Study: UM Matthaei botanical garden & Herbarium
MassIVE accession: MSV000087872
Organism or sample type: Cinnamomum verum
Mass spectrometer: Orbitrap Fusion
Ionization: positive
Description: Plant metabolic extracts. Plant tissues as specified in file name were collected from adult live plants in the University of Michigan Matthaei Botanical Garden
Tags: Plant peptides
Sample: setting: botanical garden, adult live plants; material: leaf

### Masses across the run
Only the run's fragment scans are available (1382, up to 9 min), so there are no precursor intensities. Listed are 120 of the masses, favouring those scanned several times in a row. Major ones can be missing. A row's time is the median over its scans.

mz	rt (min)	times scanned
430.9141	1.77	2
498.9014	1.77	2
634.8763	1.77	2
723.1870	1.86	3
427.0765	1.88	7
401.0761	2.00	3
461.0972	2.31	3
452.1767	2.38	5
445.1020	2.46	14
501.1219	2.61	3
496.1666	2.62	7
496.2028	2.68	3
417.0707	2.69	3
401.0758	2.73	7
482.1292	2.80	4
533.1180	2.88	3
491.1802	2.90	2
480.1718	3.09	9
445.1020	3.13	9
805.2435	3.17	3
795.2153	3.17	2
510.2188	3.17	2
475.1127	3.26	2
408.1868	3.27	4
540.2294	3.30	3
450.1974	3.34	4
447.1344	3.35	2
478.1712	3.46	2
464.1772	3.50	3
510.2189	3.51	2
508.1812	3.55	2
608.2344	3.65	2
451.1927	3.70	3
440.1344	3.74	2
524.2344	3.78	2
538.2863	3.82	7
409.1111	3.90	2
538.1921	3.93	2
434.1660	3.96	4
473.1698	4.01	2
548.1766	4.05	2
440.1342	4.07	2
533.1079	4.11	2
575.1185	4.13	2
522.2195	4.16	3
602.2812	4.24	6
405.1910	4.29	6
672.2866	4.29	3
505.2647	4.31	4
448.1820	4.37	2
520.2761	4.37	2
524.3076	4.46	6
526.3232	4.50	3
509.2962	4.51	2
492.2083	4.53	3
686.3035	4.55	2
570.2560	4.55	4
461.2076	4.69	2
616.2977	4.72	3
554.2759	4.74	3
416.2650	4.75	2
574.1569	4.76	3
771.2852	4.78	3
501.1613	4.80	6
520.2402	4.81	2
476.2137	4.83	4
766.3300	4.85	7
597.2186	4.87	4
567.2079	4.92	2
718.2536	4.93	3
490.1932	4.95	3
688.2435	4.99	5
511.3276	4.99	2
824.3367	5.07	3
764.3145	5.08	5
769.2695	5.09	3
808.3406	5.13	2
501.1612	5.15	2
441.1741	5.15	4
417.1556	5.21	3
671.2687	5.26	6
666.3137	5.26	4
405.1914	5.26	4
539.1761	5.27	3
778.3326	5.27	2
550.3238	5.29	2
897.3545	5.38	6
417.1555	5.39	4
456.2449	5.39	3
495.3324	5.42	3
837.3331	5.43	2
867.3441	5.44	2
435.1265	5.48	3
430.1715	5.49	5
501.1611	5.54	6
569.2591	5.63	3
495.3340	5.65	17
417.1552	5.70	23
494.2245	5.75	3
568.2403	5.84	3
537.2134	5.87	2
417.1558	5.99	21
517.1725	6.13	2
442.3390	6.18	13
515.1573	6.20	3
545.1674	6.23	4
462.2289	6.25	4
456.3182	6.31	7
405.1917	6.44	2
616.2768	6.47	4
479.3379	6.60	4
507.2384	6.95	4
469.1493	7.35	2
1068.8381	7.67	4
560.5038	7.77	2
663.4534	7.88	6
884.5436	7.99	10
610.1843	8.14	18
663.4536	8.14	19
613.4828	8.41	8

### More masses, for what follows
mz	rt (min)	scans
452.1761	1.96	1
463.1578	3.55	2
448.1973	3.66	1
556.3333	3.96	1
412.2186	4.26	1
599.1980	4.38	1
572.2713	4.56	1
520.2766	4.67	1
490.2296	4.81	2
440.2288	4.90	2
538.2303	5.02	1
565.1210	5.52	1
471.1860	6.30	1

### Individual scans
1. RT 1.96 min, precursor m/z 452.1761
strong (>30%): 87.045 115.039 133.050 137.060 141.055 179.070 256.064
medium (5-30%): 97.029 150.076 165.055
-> Tentatively COc1cc(OC2OC(COC3OCC(O)(CO)C3O)C(O)C(O)C2O)ccc1O or a related isomer (C18H26O12, [M+NH4]+).
Fragment ions: 87.045: C4H7O2+; 97.029: C5H5O2+; 115.039: C5H7O3+; 133.050: C5H9O4+; 137.060: C8H9O2+; 141.055: C7H9O3+; 150.076: C5H12NO4+; 165.055: C9H9O3+; 179.070: C10H11O3+
Possible structures for C18H26O12 [M+NH4]+ (probability): COc1cc(OC2OC(COC3OCC(O)(CO)C3O)C(O)C(O)C2O)ccc1O, p=32%; COc1cc(OC2OC(CO)C(O)C(O)C2OC2OCC(O)(CO)C2O)ccc1O, p=5%; other, p=63%

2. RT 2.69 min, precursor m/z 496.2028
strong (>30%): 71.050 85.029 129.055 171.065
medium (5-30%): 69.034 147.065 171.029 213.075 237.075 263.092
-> Tentatively COc1cc(OC2OC(COC3OC(C)C(O)C(O)C3O)C(O)C(O)C2O)cc(O)c1OC or a related isomer (C20H30O13, [M+NH4]+). Class: Organooxygen compounds.
Fragment ions: 69.034: C4H5O+; 71.050: C4H7O+; 85.029: C4H5O2+; 129.055: C6H9O3+; 147.065: C6H11O4+; 171.029: C7H7O5+; 171.065: C8H11O4+; 213.075: C10H13O5+; 237.075: C12H13O5+; 263.092: C14H15O5+
Possible structures for C20H30O13 [M+NH4]+ (probability): COc1cc(OC2OC(COC3OC(C)C(O)C(O)C3O)C(O)C(O)C2O)cc(O)c1OC, p=12%; COc1cc(O)cc(OC)c1OC1OC(COC2OC(C)C(O)C(O)C2O)C(O)C(O)C1O, p=9%; COc1cc(OC2OC(COC3OC(C)C(O)C(O)C3O)C(O)C(O)C2O)cc(OC)c1O (in silico), p=6%; other, p=73%

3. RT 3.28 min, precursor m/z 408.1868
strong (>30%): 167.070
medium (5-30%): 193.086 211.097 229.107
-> Tentatively COc1cc(CC(O)CO)cc(OC)c1OC1OC(CO)C(O)C(O)C1O or a related isomer (C17H26O10, [M+NH4]+).
Fragment ions: 167.070: C9H11O3+; 193.086: C11H13O3+; 211.097: C11H15O4+; 229.107: C11H17O5+
Possible structures for C17H26O10 [M+NH4]+ (probability): COc1cc(CC(O)CO)cc(OC)c1OC1OC(CO)C(O)C(O)C1O, p=45%; Todatriol glucoside, COc1cc(CC(O)COC2OC(CO)C(O)C(O)C2O)cc(O)c1OC, p=10%; COc1cc(CC(O)COC2OC(CO)C(O)C(O)C2O)cc(OC)c1O, p=6%; other, p=39%

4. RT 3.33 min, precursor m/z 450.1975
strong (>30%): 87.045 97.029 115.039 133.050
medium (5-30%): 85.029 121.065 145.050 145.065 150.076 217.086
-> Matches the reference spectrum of osmanthuside H. Formula C19H28O11, ion [M+NH4]+, structure OCC1(O)COC(OCC2OC(OCCc3ccc(O)cc3)C(O)C(O)C2O)C1O. Alternative with the same formula: Darendoside A (OCC1OC(OCCc2ccc(O)cc2)C(OC2OCC(O)(CO)C2O)C(O)C1O). (Organooxygen compounds).
Fragment ions: 85.029: C4H5O2+; 87.045: C4H7O2+; 97.029: C5H5O2+; 115.039: C5H7O3+; 121.065: C8H9O+; 133.050: C5H9O4+; 145.050: C6H9O4+; 145.065: C10H9O+; 150.076: C5H12NO4+; 217.086: C13H13O3+

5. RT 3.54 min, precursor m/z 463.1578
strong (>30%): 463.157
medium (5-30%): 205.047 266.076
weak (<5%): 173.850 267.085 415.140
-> Tentatively COc1cc(C(O)C(CO)Oc2c(OC)cc(C(O)C(O)CO)cc2OC)ccc1O (C21H28O10, [M+Na]+).
Fragment ions: 205.047: C9H10NaO4+; 266.076: C11H15NaO6+•; 267.085: C11H16NaO6+; 463.157: C21H28NaO10+ precursor
Possible structures for C21H28O10 [M+Na]+ (probability): COc1cc(C(O)C(CO)Oc2c(OC)cc(C(O)C(O)CO)cc2OC)ccc1O, p=60%; other, p=40%

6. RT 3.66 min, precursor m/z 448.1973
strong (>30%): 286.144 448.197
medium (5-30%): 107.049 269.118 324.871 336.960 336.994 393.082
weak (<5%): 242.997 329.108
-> Tentatively COc1cc2c(cc1O)C(Cc1ccc(OC3OC(CO)C(O)C(O)C3O)cc1)NCC2 or a related isomer (C23H29NO8, [M+H]+). Class: Isoquinolines and derivatives.
Fragment ions: 107.049: C7H7O+; 269.118: C17H17O3+; 286.144: C17H20NO3+; 448.197: C23H30NO8+ precursor

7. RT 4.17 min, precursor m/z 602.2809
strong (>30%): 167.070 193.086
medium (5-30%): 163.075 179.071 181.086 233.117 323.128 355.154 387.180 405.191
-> Tentatively COc1cc(CC(CO)C(COC2OC(CO)C(O)C(O)C2O)Cc2cc(OC)c(O)c(OC)c2)cc(OC)c1O or a related isomer (C28H40O13, [M+NH4]+). Class: Lignan glycosides.
Fragment ions: 163.075: C10H11O2+; 167.070: C9H11O3+; 179.071: C10H11O3+; 181.086: C10H13O3+; 193.086: C11H13O3+; 233.117: C14H17O3+; 323.128: C20H19O4+; 405.191: C22H29O7+
Possible structures for C28H40O13 [M+NH4]+ (probability): COc1cc(CC(CO)C(COC2OC(CO)C(O)C(O)C2O)Cc2cc(OC)c(O)c(OC)c2)cc(OC)c1O, p=23%; COCC(Cc1cc(OC)c(O)c(OC)c1)C(COC1OC(CO)C(O)C(O)C1O)Cc1cc(O)c(O)c(OC)c1, p=4%; COc1cc(CC(CO)C(CO)Cc2cc(OC)c(OC3OC(CO)C(O)C(O)C3O)c(OC)c2)cc(OC)c1O, p=3%; other, p=70%

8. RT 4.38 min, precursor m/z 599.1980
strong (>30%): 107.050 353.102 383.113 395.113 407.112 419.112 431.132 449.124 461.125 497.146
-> [M+H]+ of C27H34O15, probably Phloretin + C-Hex, C-Hex, O=C(CCc1ccc(O)cc1)c1c(O)c(C2OC(CO)C(O)C(O)C2O)c(O)c(C2OC(CO)C(O)C(O)C2O)c1O. Class: Linear 1,3-diarylpropanoids.
Fragment ions: 107.050: C7H7O+ hydroxybenzyl; 419.112: C24H19O7+; 431.132: C22H23O9+; 449.124: C25H21O8+; 497.146: C26H25O10+
Possible structures for C27H34O15 [M+H]+ (probability): Phloretin + C-Hex, C-Hex, O=C(CCc1ccc(O)cc1)c1c(O)c(C2OC(CO)C(O)C(O)C2O)c(O)c(C2OC(CO)C(O)C(O)C2O)c1O, p=75%; O=C(CCc1cc(C2OC(CO)C(O)C(O)C2O)c(O)c(C2OC(CO)C(O)C(O)C2O)c1)c1c(O)cc(O)cc1O, p=4%; other, p=21%

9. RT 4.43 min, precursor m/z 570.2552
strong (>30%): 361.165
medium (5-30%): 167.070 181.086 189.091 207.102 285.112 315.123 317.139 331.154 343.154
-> Tentatively COc1cc(C2Oc3c(OC)cc(CCCO)cc3C2COC2OC(CO)C(O)C(O)C2O)cc(OC)c1O or a related isomer (C27H36O12, [M+NH4]+). Class: 2-arylbenzofuran flavonoids.
Fragment ions: 167.070: C9H11O3+; 181.086: C10H13O3+; 189.091: C12H13O2+; 207.102: C12H15O3+; 285.112: C17H17O4+; 315.123: C18H19O5+; 317.139: C18H21O5+; 331.154: C19H23O5+; 343.154: C20H23O5+; 361.165: C20H25O6+

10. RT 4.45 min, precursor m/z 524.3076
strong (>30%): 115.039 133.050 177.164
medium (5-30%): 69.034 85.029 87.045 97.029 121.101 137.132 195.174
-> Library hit: CC(O)C=CC1C(C)CC(OC2OC(COC3OCC(O)(CO)C3O)C(O)C(O)C2O)CC1(C)C; C24H42O11; [M+NH4]+. Regioisomers cannot be ruled out by MS2. Belongs to Lipids and lipid-like molecules > Prenol lipids.
Fragment ions: 69.034: C4H5O+; 85.029: C4H5O2+; 87.045: C4H7O2+; 97.029: C5H5O2+; 115.039: C5H7O3+; 121.101: C9H13+; 133.050: C5H9O4+; 137.132: C10H17+; 177.164: C13H21+; 195.174: C13H23O+

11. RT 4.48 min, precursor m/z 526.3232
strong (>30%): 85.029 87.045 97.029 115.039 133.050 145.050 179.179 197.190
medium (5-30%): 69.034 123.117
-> Tentatively CC(O)CCC1C(C)CC(OC2OC(COC3OCC(O)(CO)C3O)C(O)C(O)C2O)CC1(C)C or a related isomer (C24H44O11, [M+NH4]+).
Fragment ions: 69.034: C4H5O+; 85.029: C4H5O2+; 87.045: C4H7O2+; 97.029: C5H5O2+; 115.039: C5H7O3+; 123.117: C9H15+; 133.050: C5H9O4+; 145.050: C6H9O4+; 179.179: C13H23+; 197.190: C13H25O+

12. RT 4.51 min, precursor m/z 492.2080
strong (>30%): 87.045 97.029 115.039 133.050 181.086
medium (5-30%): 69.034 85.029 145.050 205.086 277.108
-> Tentatively C=CCc1cc(OC)c(O)c(OC2OC(COC3OCC(O)(CO)C3O)C(O)C(O)C2O)c1 or a related isomer (C21H30O12, [M+NH4]+). Class: Organooxygen compounds.
Fragment ions: 69.034: C4H5O+; 85.029: C4H5O2+; 87.045: C4H7O2+; 97.029: C5H5O2+; 115.039: C5H7O3+; 133.050: C5H9O4+; 145.050: C6H9O4+; 181.086: C10H13O3+; 205.086: C12H13O3+

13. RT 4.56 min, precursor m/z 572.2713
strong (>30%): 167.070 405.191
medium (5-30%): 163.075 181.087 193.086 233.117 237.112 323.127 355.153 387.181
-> Tentatively Ssioriside, COc1cc(CC(CO)C(COC2OCC(O)C(O)C2O)Cc2cc(OC)c(O)c(OC)c2)cc(OC)c1O or a related isomer (C27H38O12, [M+NH4]+). Class: Lignan glycosides.
Fragment ions: 163.075: C10H11O2+; 167.070: C9H11O3+; 181.087: C10H13O3+; 193.086: C11H13O3+; 233.117: C14H17O3+; 237.112: C13H17O4+; 405.191: C22H29O7+

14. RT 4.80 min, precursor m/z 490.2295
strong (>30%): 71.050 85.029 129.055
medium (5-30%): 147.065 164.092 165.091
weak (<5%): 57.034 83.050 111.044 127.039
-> Tentatively Eugenol rutinoside, C=CCc1ccc(OC2OC(COC3OC(C)C(O)C(O)C3O)C(O)C(O)C2O)c(OC)c1 or a related isomer (C22H32O11, [M+NH4]+).
Fragment ions: 57.034: C3H5O+; 71.050: C4H7O+; 83.050: C5H7O+; 85.029: C4H5O2+; 111.044: C6H7O2+; 127.039: C6H7O3+; 129.055: C6H9O3+; 147.065: C6H11O4+; 164.092: C6H14NO4+; 165.091: C10H13O2+
Possible structures for C22H32O11 [M+NH4]+ (probability): Eugenol rutinoside, C=CCc1ccc(OC2OC(COC3OC(C)C(O)C(O)C3O)C(O)C(O)C2O)c(OC)c1, p=35%; other, p=65%

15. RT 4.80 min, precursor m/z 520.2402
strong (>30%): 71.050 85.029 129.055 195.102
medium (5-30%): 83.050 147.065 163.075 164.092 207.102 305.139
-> Tentatively C=CCc1cc(OC)c(OC2OC(COC3OC(C)C(O)C(O)C3O)C(O)C(O)C2O)c(OC)c1 or a related isomer (C23H34O12, [M+NH4]+). Class: Organooxygen compounds.
Fragment ions: 71.050: C4H7O+; 83.050: C5H7O+; 85.029: C4H5O2+; 129.055: C6H9O3+; 147.065: C6H11O4+; 163.075: C10H11O2+; 164.092: C6H14NO4+; 195.102: C11H15O3+; 207.102: C12H15O3+
Possible structures for C23H34O12 [M+NH4]+ (probability): C=CCc1cc(OC)c(OC2OC(COC3OC(C)C(O)C(O)C3O)C(O)C(O)C2O)c(OC)c1, p=38%; other, p=62%

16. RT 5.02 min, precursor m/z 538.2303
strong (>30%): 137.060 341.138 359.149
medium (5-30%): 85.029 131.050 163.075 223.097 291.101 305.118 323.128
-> Tentatively Matairesinoside, COc1cc(CC2COC(=O)C2Cc2ccc(OC3OC(CO)C(O)C(O)C3O)c(OC)c2)ccc1O or a related isomer (C26H32O11, [M+NH4]+). Class: Lignan glycosides.
Fragment ions: 85.029: C4H5O2+; 131.050: C9H7O+; 137.060: C8H9O2+; 163.075: C10H11O2+; 223.097: C12H15O4+; 291.101: C19H15O3+; 341.138: C20H21O5+; 359.149: C20H23O6+

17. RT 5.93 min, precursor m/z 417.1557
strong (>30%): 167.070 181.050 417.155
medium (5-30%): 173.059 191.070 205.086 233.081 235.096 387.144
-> Tentatively Ciwujiatone, COc1cc(C(=O)C2COC(c3cc(OC)c(O)c(OC)c3)C2CO)cc(OC)c1O (C22H26O9, [M+H-H2O]+). Class: Furanoid lignans.
Fragment ions: 167.070: C9H11O3+; 173.059: C11H9O2+; 181.050: C9H9O4+; 191.070: C11H11O3+; 205.086: C12H13O3+; 233.081: C13H13O4+; 235.096: C13H15O4+; 387.144: C21H23O7+ loss of CH2O; 417.155: C22H25O8+ precursor
Possible structures for C22H26O9 [M+H-H2O]+ (probability): Ciwujiatone, COc1cc(C(=O)C2COC(c3cc(OC)c(O)c(OC)c3)C2CO)cc(OC)c1O, p=60%; COc1cc(C2OCC3C2COC3(O)c2cc(OC)c(O)c(OC)c2)cc(OC)c1O (in silico), p=3%; other, p=37%

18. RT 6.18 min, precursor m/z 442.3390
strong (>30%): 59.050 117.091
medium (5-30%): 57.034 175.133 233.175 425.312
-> [M+NH4]+ of C21H44O8, probably PPG (7), CC(O)COC(C)COC(C)COC(C)COC(C)COC(C)COC(C)CO. Class: Organooxygen compounds.
Fragment ions: 57.034: C3H5O+; 59.050: C3H7O+; 117.091: C6H13O2+; 175.133: C9H19O3+; 233.175: C12H25O4+; 425.312: C21H45O8+ loss of NH3
Possible structures for C21H44O8 [M+NH4]+ (probability): PPG (7), CC(O)COC(C)COC(C)COC(C)COC(C)COC(C)COC(C)CO, p=86%; CC(O)COCC(C)OCC(C)OCC(C)OCC(C)OCC(C)OCC(C)O, p=3%; other, p=11%

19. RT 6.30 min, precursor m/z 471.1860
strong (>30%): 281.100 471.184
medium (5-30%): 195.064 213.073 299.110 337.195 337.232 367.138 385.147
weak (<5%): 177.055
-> [M+Na]+ of C20H32O11, probably CC(O)CC(=O)OC(C)CC(=O)OC(C)CC(=O)OC(C)CC(=O)OC(C)CC(=O)O. Class: Carboxylic acids and derivatives.
Fragment ions: 177.055: C10H9O3+; 195.064: C8H12NaO4+; 213.073: C8H14NaO5+; 281.100: C12H18NaO6+; 299.110: C12H20NaO7+; 385.147: C16H26NaO9+ loss of C4H6O2; 471.184: C20H32NaO11+ precursor
Possible structures for C20H32O11 [M+Na]+ (probability): CC(O)CC(=O)OC(C)CC(=O)OC(C)CC(=O)OC(C)CC(=O)OC(C)CC(=O)O, p=77%; other, p=23%

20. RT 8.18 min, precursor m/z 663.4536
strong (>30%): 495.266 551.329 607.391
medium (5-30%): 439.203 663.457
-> C42H63O4P, seen as [M+H]+. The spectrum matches Tris(2,4-di-tert-butylphenyl)phosphate, CC(C)(C)c1ccc(OP(=O)(Oc2ccc(C(C)(C)C)cc2C(C)(C)C)Oc2ccc(C(C)(C)C)cc2C(C)(C)C)c(C(C)(C)C)c1 (MSI level 2). Compound class: Organic acids and derivatives / Organic phosphoric acids and derivatives.
Fragment ions: 439.203: C26H32O4P+; 495.266: C30H40O4P+; 551.329: C34H48O4P+; 607.391: C38H56O4P+ loss of C4H8; 663.457: C42H64O4P+ precursor

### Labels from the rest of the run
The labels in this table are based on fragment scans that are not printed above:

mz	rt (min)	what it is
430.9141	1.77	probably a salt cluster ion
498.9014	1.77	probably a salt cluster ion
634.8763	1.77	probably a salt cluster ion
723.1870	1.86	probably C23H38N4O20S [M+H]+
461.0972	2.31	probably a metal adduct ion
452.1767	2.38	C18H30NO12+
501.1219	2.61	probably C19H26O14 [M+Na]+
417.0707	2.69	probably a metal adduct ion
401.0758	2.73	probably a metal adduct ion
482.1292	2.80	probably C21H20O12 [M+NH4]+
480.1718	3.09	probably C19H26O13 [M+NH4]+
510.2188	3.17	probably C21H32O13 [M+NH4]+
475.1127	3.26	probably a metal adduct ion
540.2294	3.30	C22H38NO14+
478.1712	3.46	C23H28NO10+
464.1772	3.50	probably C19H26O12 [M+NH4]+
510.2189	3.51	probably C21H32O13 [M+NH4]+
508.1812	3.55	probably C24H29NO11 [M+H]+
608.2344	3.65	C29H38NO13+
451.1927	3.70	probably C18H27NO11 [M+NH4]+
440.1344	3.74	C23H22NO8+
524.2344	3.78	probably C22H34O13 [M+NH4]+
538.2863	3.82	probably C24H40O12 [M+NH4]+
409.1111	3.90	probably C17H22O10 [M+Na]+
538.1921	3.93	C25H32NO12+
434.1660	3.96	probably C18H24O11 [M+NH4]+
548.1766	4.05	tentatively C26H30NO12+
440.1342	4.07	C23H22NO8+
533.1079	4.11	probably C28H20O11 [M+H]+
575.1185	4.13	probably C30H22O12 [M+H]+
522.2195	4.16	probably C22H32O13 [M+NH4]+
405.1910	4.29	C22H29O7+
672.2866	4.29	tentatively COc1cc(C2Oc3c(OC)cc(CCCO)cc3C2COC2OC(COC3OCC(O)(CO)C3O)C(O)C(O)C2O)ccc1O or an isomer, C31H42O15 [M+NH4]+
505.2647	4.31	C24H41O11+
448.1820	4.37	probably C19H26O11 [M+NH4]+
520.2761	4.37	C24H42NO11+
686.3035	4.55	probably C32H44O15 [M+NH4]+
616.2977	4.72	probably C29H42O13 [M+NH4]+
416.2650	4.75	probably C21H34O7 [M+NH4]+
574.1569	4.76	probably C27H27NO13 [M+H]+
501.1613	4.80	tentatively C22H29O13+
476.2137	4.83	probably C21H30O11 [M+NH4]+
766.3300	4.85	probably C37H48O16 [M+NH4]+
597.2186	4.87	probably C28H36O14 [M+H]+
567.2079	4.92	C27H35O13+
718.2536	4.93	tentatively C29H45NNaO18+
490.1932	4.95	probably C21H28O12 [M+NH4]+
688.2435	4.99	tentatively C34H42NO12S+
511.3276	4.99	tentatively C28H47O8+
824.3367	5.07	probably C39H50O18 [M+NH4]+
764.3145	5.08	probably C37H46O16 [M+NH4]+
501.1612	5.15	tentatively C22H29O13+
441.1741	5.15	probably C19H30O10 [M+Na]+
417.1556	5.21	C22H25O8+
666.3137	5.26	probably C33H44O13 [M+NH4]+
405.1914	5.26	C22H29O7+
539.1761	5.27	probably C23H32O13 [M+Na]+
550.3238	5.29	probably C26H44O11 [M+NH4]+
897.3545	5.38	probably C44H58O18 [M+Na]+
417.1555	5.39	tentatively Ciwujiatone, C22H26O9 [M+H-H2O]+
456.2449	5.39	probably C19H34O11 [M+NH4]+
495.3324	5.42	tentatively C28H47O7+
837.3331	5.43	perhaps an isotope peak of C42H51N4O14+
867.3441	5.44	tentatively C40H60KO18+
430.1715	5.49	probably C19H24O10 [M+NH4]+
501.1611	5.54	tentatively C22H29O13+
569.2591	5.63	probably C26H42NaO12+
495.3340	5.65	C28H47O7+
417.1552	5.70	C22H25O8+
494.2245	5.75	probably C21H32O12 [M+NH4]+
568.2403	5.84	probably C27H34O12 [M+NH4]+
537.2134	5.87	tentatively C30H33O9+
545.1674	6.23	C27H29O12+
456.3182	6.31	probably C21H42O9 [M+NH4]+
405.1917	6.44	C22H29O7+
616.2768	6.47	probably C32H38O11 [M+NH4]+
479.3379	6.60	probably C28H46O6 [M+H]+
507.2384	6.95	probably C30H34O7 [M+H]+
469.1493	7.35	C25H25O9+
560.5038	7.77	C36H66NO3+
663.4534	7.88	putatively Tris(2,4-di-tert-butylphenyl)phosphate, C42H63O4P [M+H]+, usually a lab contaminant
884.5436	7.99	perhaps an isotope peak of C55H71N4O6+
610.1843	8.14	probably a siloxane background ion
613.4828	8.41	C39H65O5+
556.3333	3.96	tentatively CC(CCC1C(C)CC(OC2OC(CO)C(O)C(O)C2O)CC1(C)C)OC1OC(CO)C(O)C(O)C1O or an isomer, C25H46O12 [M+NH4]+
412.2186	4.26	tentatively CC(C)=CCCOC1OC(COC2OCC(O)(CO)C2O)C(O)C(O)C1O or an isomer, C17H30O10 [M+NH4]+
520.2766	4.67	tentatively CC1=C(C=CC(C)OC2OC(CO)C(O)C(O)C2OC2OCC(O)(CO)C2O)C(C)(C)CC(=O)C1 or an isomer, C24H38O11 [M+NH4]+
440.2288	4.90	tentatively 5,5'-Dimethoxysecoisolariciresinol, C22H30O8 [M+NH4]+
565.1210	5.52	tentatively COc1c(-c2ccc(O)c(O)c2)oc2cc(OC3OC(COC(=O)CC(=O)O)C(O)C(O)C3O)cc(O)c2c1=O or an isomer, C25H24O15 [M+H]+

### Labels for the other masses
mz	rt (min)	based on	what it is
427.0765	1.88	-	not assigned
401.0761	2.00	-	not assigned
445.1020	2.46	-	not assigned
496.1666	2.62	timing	probably [M+NH4]+ of the molecule that gives 501.1219 (C19H26O14)
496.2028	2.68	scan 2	tentatively COc1cc(OC2OC(COC3OC(C)C(O)C(O)C3O)C(O)C(O)C2O)cc(O)c1OC or an isomer, C20H30O13 [M+NH4]+
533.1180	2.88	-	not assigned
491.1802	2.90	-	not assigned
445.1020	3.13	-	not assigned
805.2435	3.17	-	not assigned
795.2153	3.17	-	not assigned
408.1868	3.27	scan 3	tentatively COc1cc(CC(O)CO)cc(OC)c1OC1OC(CO)C(O)C(O)C1O or an isomer, C17H26O10 [M+NH4]+
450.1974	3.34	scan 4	putatively osmanthuside H or an isomer, C19H28O11 [M+NH4]+
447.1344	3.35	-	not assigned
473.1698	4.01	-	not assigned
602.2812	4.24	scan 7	tentatively COc1cc(CC(CO)C(COC2OC(CO)C(O)C(O)C2O)Cc2cc(OC)c(O)c(OC)c2)cc(OC)c1O or an isomer, C28H40O13 [M+NH4]+
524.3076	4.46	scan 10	putatively CC(O)C=CC1C(C)CC(OC2OC(COC3OCC(O)(CO)C3O)C(O)C(O)C2O)CC1(C)C or an isomer, C24H42O11 [M+NH4]+
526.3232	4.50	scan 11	tentatively CC(O)CCC1C(C)CC(OC2OC(COC3OCC(O)(CO)C3O)C(O)C(O)C2O)CC1(C)C or an isomer, C24H44O11 [M+NH4]+
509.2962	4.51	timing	probably [M+H]+ of the molecule that gives 526.3232 (C24H44O11)
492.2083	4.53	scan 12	tentatively C=CCc1cc(OC)c(O)c(OC2OC(COC3OCC(O)(CO)C3O)C(O)C(O)C2O)c1 or an isomer, C21H30O12 [M+NH4]+
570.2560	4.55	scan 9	tentatively COc1cc(C2Oc3c(OC)cc(CCCO)cc3C2COC2OC(CO)C(O)C(O)C2O)cc(OC)c1O or an isomer, C27H36O12 [M+NH4]+
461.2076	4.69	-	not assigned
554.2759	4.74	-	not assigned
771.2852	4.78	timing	probably [M+Na]+ of the molecule that gives 766.3300 (C37H48O16)
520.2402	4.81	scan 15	tentatively C=CCc1cc(OC)c(OC2OC(COC3OC(C)C(O)C(O)C3O)C(O)C(O)C2O)c(OC)c1 or an isomer, C23H34O12 [M+NH4]+
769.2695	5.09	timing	probably [M+Na]+ of the molecule that gives 764.3145 (C37H46O16)
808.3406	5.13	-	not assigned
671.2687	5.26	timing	probably [M+Na]+ of the molecule that gives 666.3137 (C33H44O13)
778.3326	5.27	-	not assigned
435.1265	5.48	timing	probably [M+Na]+ of the molecule that gives 430.1715 (C19H24O10)
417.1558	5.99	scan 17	tentatively Ciwujiatone, C22H26O9 [M+H-H2O]+
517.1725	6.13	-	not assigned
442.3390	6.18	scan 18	likely PPG (7), C21H44O8 [M+NH4]+, usually a lab contaminant
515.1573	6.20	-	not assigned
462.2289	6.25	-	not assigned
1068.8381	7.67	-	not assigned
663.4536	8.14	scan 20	putatively Tris(2,4-di-tert-butylphenyl)phosphate, C42H63O4P [M+H]+, usually a lab contaminant
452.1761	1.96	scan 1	tentatively COc1cc(OC2OC(COC3OCC(O)(CO)C3O)C(O)C(O)C2O)ccc1O or an isomer, C18H26O12 [M+NH4]+
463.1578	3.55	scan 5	tentatively COc1cc(C(O)C(CO)Oc2c(OC)cc(C(O)C(O)CO)cc2OC)ccc1O, C21H28O10 [M+Na]+
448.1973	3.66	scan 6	tentatively COc1cc2c(cc1O)C(Cc1ccc(OC3OC(CO)C(O)C(O)C3O)cc1)NCC2 or an isomer, C23H29NO8 [M+H]+
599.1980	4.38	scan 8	likely Phloretin + C-Hex, C-Hex, C27H34O15 [M+H]+
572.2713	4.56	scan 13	tentatively Ssioriside or an isomer, C27H38O12 [M+NH4]+
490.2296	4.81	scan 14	tentatively Eugenol rutinoside or an isomer, C22H32O11 [M+NH4]+
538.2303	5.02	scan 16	tentatively Matairesinoside or an isomer, C26H32O11 [M+NH4]+
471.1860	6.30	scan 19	likely CC(O)CC(=O)OC(C)CC(=O)OC(C)CC(=O)OC(C)CC(=O)OC(C)CC(=O)O, C20H32O11 [M+Na]+

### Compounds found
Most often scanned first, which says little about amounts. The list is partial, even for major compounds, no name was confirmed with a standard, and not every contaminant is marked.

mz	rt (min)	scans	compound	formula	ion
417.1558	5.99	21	tentatively Ciwujiatone	C22H26O9	[M+H-H2O]+
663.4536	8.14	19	putatively Tris(2,4-di-tert-butylphenyl)phosphate, usually a lab contaminant	C42H63O4P	[M+H]+
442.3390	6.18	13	likely PPG (7), usually a lab contaminant	C21H44O8	[M+NH4]+
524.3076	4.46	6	putatively CC(O)C=CC1C(C)CC(OC2OC(COC3OCC(O)(CO)C3O)C(O)C(O)C2O)CC1(C)C or an isomer	C24H42O11	[M+NH4]+
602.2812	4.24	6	tentatively COc1cc(CC(CO)C(COC2OC(CO)C(O)C(O)C2O)Cc2cc(OC)c(O)c(OC)c2)cc(OC)c1O or an isomer	C28H40O13	[M+NH4]+
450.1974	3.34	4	putatively osmanthuside H or an isomer	C19H28O11	[M+NH4]+
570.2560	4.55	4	tentatively COc1cc(C2Oc3c(OC)cc(CCCO)cc3C2COC2OC(CO)C(O)C(O)C2O)cc(OC)c1O or an isomer	C27H36O12	[M+NH4]+
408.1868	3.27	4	tentatively COc1cc(CC(O)CO)cc(OC)c1OC1OC(CO)C(O)C(O)C1O or an isomer	C17H26O10	[M+NH4]+
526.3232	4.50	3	tentatively CC(O)CCC1C(C)CC(OC2OC(COC3OCC(O)(CO)C3O)C(O)C(O)C2O)CC1(C)C or an isomer	C24H44O11	[M+NH4]+
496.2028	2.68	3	tentatively COc1cc(OC2OC(COC3OC(C)C(O)C(O)C3O)C(O)C(O)C2O)cc(O)c1OC or an isomer	C20H30O13	[M+NH4]+
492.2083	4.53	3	tentatively C=CCc1cc(OC)c(O)c(OC2OC(COC3OCC(O)(CO)C3O)C(O)C(O)C2O)c1 or an isomer	C21H30O12	[M+NH4]+
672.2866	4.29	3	tentatively COc1cc(C2Oc3c(OC)cc(CCCO)cc3C2COC2OC(COC3OCC(O)(CO)C3O)C(O)C(O)C2O)ccc1O or an isomer	C31H42O15	[M+NH4]+
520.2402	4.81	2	tentatively C=CCc1cc(OC)c(OC2OC(COC3OC(C)C(O)C(O)C3O)C(O)C(O)C2O)c(OC)c1 or an isomer	C23H34O12	[M+NH4]+
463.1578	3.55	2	tentatively COc1cc(C(O)C(CO)Oc2c(OC)cc(C(O)C(O)CO)cc2OC)ccc1O	C21H28O10	[M+Na]+
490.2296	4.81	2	tentatively Eugenol rutinoside or an isomer	C22H32O11	[M+NH4]+
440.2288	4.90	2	tentatively 5,5'-Dimethoxysecoisolariciresinol	C22H30O8	[M+NH4]+
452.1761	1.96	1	tentatively COc1cc(OC2OC(COC3OCC(O)(CO)C3O)C(O)C(O)C2O)ccc1O or an isomer	C18H26O12	[M+NH4]+
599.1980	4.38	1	likely Phloretin + C-Hex, C-Hex	C27H34O15	[M+H]+
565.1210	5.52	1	tentatively COc1c(-c2ccc(O)c(O)c2)oc2cc(OC3OC(COC(=O)CC(=O)O)C(O)C(O)C3O)cc(O)c2c1=O or an isomer	C25H24O15	[M+H]+
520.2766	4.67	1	tentatively CC1=C(C=CC(C)OC2OC(CO)C(O)C(O)C2OC2OCC(O)(CO)C2O)C(C)(C)CC(=O)C1 or an isomer	C24H38O11	[M+NH4]+
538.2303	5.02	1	tentatively Matairesinoside or an isomer	C26H32O11	[M+NH4]+
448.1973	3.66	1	tentatively COc1cc2c(cc1O)C(Cc1ccc(OC3OC(CO)C(O)C(O)C3O)cc1)NCC2 or an isomer	C23H29NO8	[M+H]+
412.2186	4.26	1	tentatively CC(C)=CCCOC1OC(COC2OCC(O)(CO)C2O)C(O)C(O)C1O or an isomer	C17H30O10	[M+NH4]+
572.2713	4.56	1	tentatively Ssioriside or an isomer	C27H38O12	[M+NH4]+
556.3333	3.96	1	tentatively CC(CCC1C(C)CC(OC2OC(CO)C(O)C(O)C2O)CC1(C)C)OC1OC(CO)C(O)C(O)C1O or an isomer	C25H46O12	[M+NH4]+
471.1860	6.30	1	likely CC(O)CC(=O)OC(C)CC(=O)OC(C)CC(=O)OC(C)CC(=O)OC(C)CC(=O)O	C20H32O11	[M+Na]+